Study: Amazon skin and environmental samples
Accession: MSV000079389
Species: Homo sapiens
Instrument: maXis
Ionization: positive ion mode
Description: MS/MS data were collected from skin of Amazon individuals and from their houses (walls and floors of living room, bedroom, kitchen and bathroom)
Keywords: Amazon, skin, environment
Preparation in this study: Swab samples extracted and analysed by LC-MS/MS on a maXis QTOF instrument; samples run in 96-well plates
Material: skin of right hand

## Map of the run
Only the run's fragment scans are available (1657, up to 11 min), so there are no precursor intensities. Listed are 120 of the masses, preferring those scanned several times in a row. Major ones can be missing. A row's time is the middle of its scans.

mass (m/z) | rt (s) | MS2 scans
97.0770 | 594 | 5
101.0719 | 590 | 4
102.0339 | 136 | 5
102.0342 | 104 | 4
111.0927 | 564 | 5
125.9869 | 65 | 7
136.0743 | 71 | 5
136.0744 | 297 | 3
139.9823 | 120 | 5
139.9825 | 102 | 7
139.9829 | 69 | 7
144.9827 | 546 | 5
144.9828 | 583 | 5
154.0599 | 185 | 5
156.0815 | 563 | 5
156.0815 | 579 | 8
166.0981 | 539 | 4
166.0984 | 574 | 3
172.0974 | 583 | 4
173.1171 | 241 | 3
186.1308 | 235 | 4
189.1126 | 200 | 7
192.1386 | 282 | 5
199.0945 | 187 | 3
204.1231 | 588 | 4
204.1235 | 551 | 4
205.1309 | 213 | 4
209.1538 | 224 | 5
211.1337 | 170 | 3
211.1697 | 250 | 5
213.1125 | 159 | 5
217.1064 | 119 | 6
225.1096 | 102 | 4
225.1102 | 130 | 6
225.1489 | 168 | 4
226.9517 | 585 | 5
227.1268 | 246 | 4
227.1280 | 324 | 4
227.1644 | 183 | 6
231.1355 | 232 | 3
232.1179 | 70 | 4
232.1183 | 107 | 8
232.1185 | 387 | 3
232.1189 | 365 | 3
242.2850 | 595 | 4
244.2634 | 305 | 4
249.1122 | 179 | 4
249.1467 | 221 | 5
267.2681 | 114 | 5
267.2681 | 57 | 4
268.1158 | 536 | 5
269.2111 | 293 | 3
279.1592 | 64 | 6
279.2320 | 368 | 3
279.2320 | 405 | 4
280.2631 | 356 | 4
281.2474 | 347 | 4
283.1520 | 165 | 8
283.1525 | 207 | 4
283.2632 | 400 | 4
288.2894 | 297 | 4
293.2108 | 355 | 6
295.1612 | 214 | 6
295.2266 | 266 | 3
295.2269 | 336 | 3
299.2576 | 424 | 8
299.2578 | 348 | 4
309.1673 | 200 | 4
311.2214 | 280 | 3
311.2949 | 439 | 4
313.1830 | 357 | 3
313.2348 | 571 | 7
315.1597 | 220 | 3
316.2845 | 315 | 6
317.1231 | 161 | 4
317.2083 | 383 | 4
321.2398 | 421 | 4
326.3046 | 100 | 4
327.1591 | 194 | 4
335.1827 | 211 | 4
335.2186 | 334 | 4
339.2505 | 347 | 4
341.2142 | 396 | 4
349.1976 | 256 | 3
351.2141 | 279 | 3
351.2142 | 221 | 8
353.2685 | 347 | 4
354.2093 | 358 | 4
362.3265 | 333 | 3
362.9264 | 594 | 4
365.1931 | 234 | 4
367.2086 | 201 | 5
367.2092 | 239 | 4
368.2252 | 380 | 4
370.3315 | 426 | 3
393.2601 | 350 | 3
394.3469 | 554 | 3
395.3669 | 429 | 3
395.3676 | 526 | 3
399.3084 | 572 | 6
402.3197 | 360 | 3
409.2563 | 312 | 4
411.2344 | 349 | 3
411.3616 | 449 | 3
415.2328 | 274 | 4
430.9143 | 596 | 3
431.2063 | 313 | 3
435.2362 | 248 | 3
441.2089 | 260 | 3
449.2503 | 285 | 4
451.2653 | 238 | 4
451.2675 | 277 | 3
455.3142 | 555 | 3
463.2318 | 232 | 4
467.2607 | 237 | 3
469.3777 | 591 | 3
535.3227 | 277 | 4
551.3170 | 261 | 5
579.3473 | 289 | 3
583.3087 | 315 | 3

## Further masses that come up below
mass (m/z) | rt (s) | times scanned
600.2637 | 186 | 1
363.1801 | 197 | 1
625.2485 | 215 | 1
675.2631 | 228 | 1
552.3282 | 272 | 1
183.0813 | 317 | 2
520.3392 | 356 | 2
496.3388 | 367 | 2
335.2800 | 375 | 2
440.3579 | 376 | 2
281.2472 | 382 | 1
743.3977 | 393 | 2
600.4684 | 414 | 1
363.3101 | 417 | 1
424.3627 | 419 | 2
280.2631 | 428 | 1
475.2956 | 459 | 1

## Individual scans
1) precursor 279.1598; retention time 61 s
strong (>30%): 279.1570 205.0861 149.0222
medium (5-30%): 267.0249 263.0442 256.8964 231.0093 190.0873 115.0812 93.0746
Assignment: Ion C16H23O4+, likely [M+H]+ of C16H22O4; structure open. Some main peaks are unassigned, so the spectrum may be mixed.

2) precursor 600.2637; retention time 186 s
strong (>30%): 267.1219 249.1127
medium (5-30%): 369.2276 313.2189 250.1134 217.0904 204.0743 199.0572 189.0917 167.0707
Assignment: [M+NH4]+ of C28H38O13; a weak lead is Lyoniresinol 9'-glucoside, COc1cc(C2c3c(cc(OC)c(O)c3OC)CC(CO)C2COC2OC(CO)C(O)C(O)C2O)cc(OC)c1O or something close to it. A better scan would help confirm this.
Chance of each structure for C28H38O13 [M+NH4]+: Lyoniresinol 9'-glucoside, COc1cc(C2c3c(cc(OC)c(O)c3OC)CC(CO)C2COC2OC(CO)C(O)C(O)C2O)cc(OC)c1O: 0.31; Lyoniresinol 9-glucoside, COc1cc(C2c3c(cc(OC)c(O)c3OC)CC(COC3OC(CO)C(O)C(O)C3O)C2CO)cc(OC)c1O: 0.09; none of these: 0.60
Peaks: 167.0707: C9H11O3+; 189.0917: C12H13O2+; 249.1127: C14H17O4+; 267.1219: C14H19O5+; 369.2276: C20H33O6+

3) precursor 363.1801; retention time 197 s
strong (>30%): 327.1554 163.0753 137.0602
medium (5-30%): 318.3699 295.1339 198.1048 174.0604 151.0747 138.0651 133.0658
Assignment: [M+H]+ of C20H26O6; a weak lead is Secoisolariciresinol, COc1cc(CC(CO)C(CO)Cc2ccc(O)c(OC)c2)ccc1O or something close to it.

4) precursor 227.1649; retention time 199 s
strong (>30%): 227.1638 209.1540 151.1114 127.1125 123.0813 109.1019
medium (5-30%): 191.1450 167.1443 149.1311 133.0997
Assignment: Ion C13H23O3+, likely [M+H]+ of C13H22O3; structure open.
Peaks: 109.1019: C8H13+; 123.0813: C8H11O+; 127.1125: C8H15O+; 151.1114: C10H15O+ (C3H8O2 lost); 209.1540: C13H21O2+ (H2O lost); 227.1638: C13H23O3+ precursor

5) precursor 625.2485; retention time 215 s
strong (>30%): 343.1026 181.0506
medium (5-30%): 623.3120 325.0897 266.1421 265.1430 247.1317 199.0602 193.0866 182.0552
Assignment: [M+H]+ of C30H40O14; a weak lead is COc1cc(C(=O)OCC2OC(OC3CC4(C)COC(C)(C3)C4(O)C=CC(C)=CC(=O)O)C(O)C(O)C2O)cc(OC)c1O or something close to it.
Peaks: 181.0506: C9H9O4+; 193.0866: C11H13O3+; 199.0602: C9H11O5+; 247.1317: C15H19O3+; 265.1430: C15H21O4+; 325.0897: C15H17O8+; 343.1026: C15H19O9+

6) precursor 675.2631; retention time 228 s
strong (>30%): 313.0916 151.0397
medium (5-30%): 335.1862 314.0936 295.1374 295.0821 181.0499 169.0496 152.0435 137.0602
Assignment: [M+H]+ of C34H42O14; a weak lead is COc1cc(CC(CO)C(CO)Cc2ccc(OC3OC(COC(=O)c4ccc(O)c(OC)c4)C(O)C(O)C3O)c(OC)c2)ccc1O or something close to it. Likely class: Lignan glycosides.
Chance of each structure for C34H42O14 [M+H]+: COc1cc(CC(CO)C(CO)Cc2ccc(OC3OC(COC(=O)c4ccc(O)c(OC)c4)C(O)C(O)C3O)c(OC)c2)ccc1O: 0.44; none of these: 0.56
Peaks: 137.0602: C8H9O2+; 151.0397: C8H7O3+; 169.0496: C8H9O4+; 181.0499: C9H9O4+; 295.0821: C14H15O7+; 295.1374: C12H23O8+; 313.0916: C14H17O8+; 335.1862: C19H27O5+

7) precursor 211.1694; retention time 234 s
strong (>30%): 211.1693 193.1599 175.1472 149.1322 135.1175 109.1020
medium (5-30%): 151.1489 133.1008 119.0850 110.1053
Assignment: Ion C13H23O2+, likely [M+H]+ of C13H22O2; structure open.
Peaks: 109.1020: C8H13+; 133.1008: C10H13+; 135.1175: C10H15+ (C3H8O2 lost); 149.1322: C11H17+ (C2H6O2 lost); 151.1489: C11H19+ (C2H4O2 lost); 175.1472: C13H19+ (2 H2O lost); 193.1599: C13H21O+ (H2O lost); 211.1693: C13H23O2+ precursor

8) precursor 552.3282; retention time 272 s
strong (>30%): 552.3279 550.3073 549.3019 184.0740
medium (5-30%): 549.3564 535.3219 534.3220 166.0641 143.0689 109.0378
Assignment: A weak lead: LPC 18:2;O2, C26H50NO9P, [M+H]+. A better scan would help confirm this.
Peaks: 166.0641: C12H8N+; 184.0740: C5H15NO4P+; 534.3220: C26H49NO8P+ (H2O lost); 552.3279: C26H51NO9P+ precursor

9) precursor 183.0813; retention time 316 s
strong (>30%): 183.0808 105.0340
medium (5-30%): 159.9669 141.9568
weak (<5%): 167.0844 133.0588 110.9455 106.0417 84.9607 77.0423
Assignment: [M+H]+ of C13H10O; best candidate, uncertain: Benzophenone, O=C(c1ccccc1)c1ccccc1. Likely class: Benzene and substituted derivatives.
Chance of each structure for C13H10O [M+H]+: Benzophenone, O=C(c1ccccc1)c1ccccc1: 0.62; none of these: 0.38
Peaks: 105.0340: C7H5O+ (C6H6 lost); 183.0808: C13H11O+ precursor

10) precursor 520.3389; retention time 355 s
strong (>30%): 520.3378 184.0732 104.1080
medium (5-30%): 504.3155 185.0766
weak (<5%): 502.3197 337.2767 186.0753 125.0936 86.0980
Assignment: Level 3: LPC 18:2 | C26H50NO7P | [M+H]+. The chain is known only by its carbons and double bonds.
Peaks: 104.1080: C5H14NO+; 184.0732: C5H15NO4P+; 520.3378: C26H51NO7P+ precursor

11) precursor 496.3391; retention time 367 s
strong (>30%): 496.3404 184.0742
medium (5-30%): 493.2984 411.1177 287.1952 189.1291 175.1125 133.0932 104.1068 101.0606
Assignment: lysophosphatidylcholine; LPC 16:0; C24H50NO7P; [M+H]+.
Peaks: 101.0606: C5H9O2+; 104.1068: C5H14NO+; 175.1125: C12H15O+; 184.0742: C5H15NO4P+; 496.3404: C24H51NO7P+ precursor

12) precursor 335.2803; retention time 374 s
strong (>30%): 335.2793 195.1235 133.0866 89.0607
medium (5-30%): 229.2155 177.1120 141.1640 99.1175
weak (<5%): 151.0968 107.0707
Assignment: [M+H]+ of C18H38O5; a weak lead is 2-[2-[2-(2-decoxyethoxy)ethoxy]ethoxy]ethanol, CCCCCCCCCCOCCOCCOCCOCCO or something close to it. Likely class: Organooxygen compounds.
Peaks: 99.1175: C7H15+; 107.0707: C4H11O3+; 141.1640: C10H21+; 151.0968: C6H15O4+; 195.1235: C8H19O5+; 229.2155: C14H29O2+; 335.2793: C18H39O5+ precursor

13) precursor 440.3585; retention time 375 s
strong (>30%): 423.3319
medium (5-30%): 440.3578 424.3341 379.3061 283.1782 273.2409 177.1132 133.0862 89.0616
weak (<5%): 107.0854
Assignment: [M+NH4]+ of C22H46O7; a weak lead is CCCCCCCCCCOCCOCCOCCOCCOCCOCCO or something close to it. Likely class: Organooxygen compounds.
Peaks: 133.0862: C6H13O3+; 177.1132: C8H17O4+; 379.3061: C20H43O6+ (C2H7NO lost); 423.3319: C22H47O7+ (NH3 lost); 440.3578: C22H50NO7+ precursor

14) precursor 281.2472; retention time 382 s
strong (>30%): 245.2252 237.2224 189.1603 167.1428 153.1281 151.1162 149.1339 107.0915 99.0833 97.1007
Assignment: A weak lead: FA 18:2, C18H32O2, [M+H]+.

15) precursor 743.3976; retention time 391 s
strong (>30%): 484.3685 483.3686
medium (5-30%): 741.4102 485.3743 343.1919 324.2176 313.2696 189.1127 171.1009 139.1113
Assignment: Likely the lipid PI 25:1;O2 (C34H63O15P, [M+H]+).
Peaks: 139.1113: C9H15O+; 171.1009: C9H15O3+; 189.1127: C9H17O4+; 343.1919: C21H27O4+; 483.3686: C28H51O6+

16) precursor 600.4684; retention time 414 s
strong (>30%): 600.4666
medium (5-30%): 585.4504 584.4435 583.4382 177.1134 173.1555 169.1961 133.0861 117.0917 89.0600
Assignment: [M+NH4]+ of C30H62O10; a weak lead is Polidocanol, CCCCCCCCCCCCOCCOCCOCCOCCOCCOCCOCCOCCOCCO or something close to it.

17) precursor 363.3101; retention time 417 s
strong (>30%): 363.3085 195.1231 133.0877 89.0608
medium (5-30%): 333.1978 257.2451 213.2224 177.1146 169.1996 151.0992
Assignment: [M+H]+ of C20H42O5; a weak lead is 3,6,9,12-Tetraoxatetracosan-1-ol, CCCCCCCCCCCCOCCOCCOCCOCCO or something close to it.

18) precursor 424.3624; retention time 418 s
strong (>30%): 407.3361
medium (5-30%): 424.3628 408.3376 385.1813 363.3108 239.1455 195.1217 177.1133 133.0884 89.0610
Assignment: Likely Laureth-5, CCCCCCCCCCCCOCCOCCOCCOCCOCCO or a close isomer (C22H46O6, [M+NH4]+).
Peaks: 195.1217: C8H19O5+; 363.3108: C20H43O5+ (C2H7NO lost); 407.3361: C22H47O6+ (NH3 lost); 424.3628: C22H50NO6+ precursor

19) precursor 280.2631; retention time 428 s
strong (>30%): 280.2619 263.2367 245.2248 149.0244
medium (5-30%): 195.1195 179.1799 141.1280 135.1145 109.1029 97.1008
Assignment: A weak lead: FA 18:2 amide, C18H33NO, [M+H]+. Some main peaks are unassigned, so the spectrum may be mixed.

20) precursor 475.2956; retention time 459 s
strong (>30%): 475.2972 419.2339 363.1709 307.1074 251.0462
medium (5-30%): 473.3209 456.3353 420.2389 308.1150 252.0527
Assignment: [M+H]+ of C28H43O4P; best candidate, uncertain: bis(2,4-ditert-butylphenyl) hydrogen phosphate, CC(C)(C)c1ccc(OP(=O)(O)Oc2ccc(C(C)(C)C)cc2C(C)(C)C)c(C(C)(C)C)c1. A better scan would help confirm this.
Chance of each structure for C28H43O4P [M+H]+: bis(2,4-ditert-butylphenyl) hydrogen phosphate, CC(C)(C)c1ccc(OP(=O)(O)Oc2ccc(C(C)(C)C)cc2C(C)(C)C)c(C(C)(C)C)c1: 0.53; bis(3,5-ditert-butylphenyl) hydrogen phosphate, CC(C)(C)c1cc(OP(=O)(O)Oc2cc(C(C)(C)C)cc(C(C)(C)C)c2)cc(C(C)(C)C)c1: 0.03; none of these: 0.44
Peaks: 251.0462: C12H12O4P+; 307.1074: C16H20O4P+; 363.1709: C20H28O4P+; 419.2339: C24H36O4P+ (C4H8 lost); 475.2972: C28H44O4P+ precursor

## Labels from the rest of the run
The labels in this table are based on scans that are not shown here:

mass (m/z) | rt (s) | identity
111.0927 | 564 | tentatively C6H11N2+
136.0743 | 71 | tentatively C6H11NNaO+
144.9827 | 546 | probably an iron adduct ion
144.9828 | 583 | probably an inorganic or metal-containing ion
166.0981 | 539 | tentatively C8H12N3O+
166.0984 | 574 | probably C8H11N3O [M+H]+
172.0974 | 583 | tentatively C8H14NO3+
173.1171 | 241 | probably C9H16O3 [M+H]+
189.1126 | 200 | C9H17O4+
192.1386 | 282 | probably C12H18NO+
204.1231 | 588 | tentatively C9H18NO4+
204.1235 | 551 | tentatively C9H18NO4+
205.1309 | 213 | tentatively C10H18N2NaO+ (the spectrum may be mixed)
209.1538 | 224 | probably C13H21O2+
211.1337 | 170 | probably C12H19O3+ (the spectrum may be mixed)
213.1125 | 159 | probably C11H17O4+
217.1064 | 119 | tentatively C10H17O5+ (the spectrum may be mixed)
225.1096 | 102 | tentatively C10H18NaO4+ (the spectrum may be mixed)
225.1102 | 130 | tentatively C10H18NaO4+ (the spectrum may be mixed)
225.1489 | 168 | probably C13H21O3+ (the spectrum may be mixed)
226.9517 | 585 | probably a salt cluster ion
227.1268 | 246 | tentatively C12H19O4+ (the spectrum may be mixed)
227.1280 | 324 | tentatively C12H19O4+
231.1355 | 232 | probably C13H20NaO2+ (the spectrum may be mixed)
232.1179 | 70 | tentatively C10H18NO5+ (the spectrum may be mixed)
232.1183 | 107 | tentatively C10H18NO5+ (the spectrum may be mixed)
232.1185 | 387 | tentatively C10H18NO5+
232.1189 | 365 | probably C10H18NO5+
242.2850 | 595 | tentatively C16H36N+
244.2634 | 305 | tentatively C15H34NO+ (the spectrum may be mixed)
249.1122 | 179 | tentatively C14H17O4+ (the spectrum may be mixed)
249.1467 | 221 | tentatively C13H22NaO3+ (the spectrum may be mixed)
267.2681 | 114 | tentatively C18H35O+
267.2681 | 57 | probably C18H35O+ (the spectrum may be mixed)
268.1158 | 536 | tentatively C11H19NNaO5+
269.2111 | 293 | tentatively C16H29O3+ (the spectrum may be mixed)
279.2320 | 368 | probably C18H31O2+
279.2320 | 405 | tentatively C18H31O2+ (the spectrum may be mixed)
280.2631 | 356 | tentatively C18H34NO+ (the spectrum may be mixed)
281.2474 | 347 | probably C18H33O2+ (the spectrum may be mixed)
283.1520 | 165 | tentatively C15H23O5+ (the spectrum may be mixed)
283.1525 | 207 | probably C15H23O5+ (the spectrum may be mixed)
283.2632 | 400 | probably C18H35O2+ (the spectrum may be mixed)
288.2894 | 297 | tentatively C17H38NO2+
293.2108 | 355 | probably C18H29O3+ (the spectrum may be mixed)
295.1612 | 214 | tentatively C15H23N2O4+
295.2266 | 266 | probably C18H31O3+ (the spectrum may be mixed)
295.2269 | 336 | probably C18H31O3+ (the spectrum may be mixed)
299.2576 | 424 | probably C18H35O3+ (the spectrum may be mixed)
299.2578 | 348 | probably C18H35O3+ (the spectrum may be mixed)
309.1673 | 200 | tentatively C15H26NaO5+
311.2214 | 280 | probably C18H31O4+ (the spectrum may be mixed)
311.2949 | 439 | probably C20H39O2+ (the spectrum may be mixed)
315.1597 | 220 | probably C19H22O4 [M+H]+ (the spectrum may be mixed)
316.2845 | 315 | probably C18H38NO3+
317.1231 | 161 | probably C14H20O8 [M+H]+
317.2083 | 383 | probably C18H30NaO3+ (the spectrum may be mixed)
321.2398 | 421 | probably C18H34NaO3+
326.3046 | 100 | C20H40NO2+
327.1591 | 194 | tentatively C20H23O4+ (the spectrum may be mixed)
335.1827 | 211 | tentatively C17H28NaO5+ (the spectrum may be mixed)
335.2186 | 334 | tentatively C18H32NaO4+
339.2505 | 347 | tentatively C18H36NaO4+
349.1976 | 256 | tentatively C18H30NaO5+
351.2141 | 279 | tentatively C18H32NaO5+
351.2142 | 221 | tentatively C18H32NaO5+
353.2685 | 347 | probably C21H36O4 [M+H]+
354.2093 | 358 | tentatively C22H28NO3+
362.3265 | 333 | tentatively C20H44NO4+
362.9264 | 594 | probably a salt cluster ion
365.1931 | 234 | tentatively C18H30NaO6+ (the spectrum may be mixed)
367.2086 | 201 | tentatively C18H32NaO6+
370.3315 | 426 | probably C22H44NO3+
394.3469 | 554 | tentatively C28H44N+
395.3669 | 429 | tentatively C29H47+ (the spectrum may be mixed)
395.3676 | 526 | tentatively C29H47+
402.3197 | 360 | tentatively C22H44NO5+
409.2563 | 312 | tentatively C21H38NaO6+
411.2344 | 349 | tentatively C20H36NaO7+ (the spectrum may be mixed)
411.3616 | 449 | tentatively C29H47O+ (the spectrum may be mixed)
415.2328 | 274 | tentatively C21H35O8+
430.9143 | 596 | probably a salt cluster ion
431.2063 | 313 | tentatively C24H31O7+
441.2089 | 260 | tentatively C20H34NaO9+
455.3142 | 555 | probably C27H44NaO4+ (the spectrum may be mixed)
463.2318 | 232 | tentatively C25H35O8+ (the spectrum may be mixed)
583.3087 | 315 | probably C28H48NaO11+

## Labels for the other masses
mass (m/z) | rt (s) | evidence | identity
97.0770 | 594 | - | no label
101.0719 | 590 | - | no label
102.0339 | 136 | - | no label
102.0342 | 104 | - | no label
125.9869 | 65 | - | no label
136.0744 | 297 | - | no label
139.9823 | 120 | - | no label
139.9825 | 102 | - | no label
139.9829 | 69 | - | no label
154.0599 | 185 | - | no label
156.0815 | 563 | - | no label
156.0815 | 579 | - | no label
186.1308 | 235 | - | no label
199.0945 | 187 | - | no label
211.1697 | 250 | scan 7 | probably C13H22O2 [M+H]+
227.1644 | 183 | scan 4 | probably C13H22O3 [M+H]+
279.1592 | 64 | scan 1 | probably C16H22O4 [M+H]+ (the spectrum may be mixed)
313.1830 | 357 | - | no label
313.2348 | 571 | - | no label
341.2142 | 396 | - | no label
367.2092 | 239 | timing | probably [2M+Na]+ of the molecule that gives 173.1171 (C9H16O3)
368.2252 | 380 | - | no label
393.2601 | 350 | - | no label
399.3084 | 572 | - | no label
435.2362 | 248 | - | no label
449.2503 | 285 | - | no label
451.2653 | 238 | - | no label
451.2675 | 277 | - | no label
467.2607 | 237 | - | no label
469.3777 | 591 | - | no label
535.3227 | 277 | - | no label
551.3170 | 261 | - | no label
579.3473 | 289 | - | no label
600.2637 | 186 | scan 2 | tentatively Lyoniresinol 9'-glucoside or an isomer, C28H38O13 [M+NH4]+
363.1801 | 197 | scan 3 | tentatively Secoisolariciresinol or an isomer, C20H26O6 [M+H]+
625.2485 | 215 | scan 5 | tentatively COc1cc(C(=O)OCC2OC(OC3CC4(C)COC(C)(C3)C4(O)C=CC(C)=CC(=O)O)C(O)C(O)C2O)cc(OC)c1O or an isomer, C30H40O14 [M+H]+
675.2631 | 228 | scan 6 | tentatively COc1cc(CC(CO)C(CO)Cc2ccc(OC3OC(COC(=O)c4ccc(O)c(OC)c4)C(O)C(O)C3O)c(OC)c2)ccc1O or an isomer, C34H42O14 [M+H]+
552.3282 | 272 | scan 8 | tentatively LPC 18:2;O2, C26H50NO9P [M+H]+
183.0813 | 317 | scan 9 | tentatively Benzophenone, C13H10O [M+H]+, usually a lab contaminant
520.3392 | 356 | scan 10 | LPC 18:2, C26H50NO7P [M+H]+
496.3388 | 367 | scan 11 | LPC 16:0, C24H50NO7P [M+H]+
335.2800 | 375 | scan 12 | tentatively 2-[2-[2-(2-decoxyethoxy)ethoxy]ethoxy]ethanol or an isomer, C18H38O5 [M+H]+, usually a lab contaminant
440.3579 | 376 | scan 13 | tentatively CCCCCCCCCCOCCOCCOCCOCCOCCOCCO or an isomer, C22H46O7 [M+NH4]+, usually a lab contaminant
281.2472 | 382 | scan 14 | tentatively FA 18:2, C18H32O2 [M+H]+
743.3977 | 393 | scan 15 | likely PI 25:1;O2, C34H63O15P [M+H]+
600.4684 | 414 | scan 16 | tentatively Polidocanol or an isomer, C30H62O10 [M+NH4]+, usually a lab contaminant
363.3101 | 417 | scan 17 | tentatively 3,6,9,12-Tetraoxatetracosan-1-ol or an isomer, C20H42O5 [M+H]+, usually a lab contaminant
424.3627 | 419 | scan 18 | likely Laureth-5 or an isomer, C22H46O6 [M+NH4]+, usually a lab contaminant
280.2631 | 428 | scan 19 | tentatively FA 18:2 amide, C18H33NO [M+H]+ (the spectrum may be mixed)
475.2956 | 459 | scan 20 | tentatively bis(2,4-ditert-butylphenyl) hydrogen phosphate, C28H43O4P [M+H]+, usually a lab contaminant

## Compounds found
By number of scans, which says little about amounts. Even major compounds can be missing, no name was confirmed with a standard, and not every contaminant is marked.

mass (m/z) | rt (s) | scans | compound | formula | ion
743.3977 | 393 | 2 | likely PI 25:1;O2 | C34H63O15P | [M+H]+
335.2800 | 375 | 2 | tentatively 2-[2-[2-(2-decoxyethoxy)ethoxy]ethoxy]ethanol or an isomer, usually a lab contaminant | C18H38O5 | [M+H]+
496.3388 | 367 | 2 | LPC 16:0 | C24H50NO7P | [M+H]+
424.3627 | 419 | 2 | likely Laureth-5 or an isomer, usually a lab contaminant | C22H46O6 | [M+NH4]+
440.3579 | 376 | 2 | tentatively CCCCCCCCCCOCCOCCOCCOCCOCCOCCO or an isomer, usually a lab contaminant | C22H46O7 | [M+NH4]+
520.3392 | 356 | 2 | LPC 18:2 | C26H50NO7P | [M+H]+
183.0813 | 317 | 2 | tentatively Benzophenone, usually a lab contaminant | C13H10O | [M+H]+
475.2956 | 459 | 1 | tentatively bis(2,4-ditert-butylphenyl) hydrogen phosphate, usually a lab contaminant | C28H43O4P | [M+H]+
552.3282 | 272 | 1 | tentatively LPC 18:2;O2 | C26H50NO9P | [M+H]+
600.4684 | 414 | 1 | tentatively Polidocanol or an isomer, usually a lab contaminant | C30H62O10 | [M+NH4]+
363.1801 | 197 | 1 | tentatively Secoisolariciresinol or an isomer | C20H26O6 | [M+H]+
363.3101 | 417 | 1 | tentatively 3,6,9,12-Tetraoxatetracosan-1-ol or an isomer, usually a lab contaminant | C20H42O5 | [M+H]+
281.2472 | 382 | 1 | tentatively FA 18:2 | C18H32O2 | [M+H]+
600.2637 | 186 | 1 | tentatively Lyoniresinol 9'-glucoside or an isomer | C28H38O13 | [M+NH4]+
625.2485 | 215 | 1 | tentatively COc1cc(C(=O)OCC2OC(OC3CC4(C)COC(C)(C3)C4(O)C=CC(C)=CC(=O)O)C(O)C(O)C2O)cc(OC)c1O or an isomer | C30H40O14 | [M+H]+
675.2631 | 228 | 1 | tentatively COc1cc(CC(CO)C(CO)Cc2ccc(OC3OC(COC(=O)c4ccc(O)c(OC)c4)C(O)C(O)C3O)c(OC)c2)ccc1O or an isomer | C34H42O14 | [M+H]+
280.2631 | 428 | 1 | tentatively FA 18:2 amide (the spectrum may be mixed) | C18H33NO | [M+H]+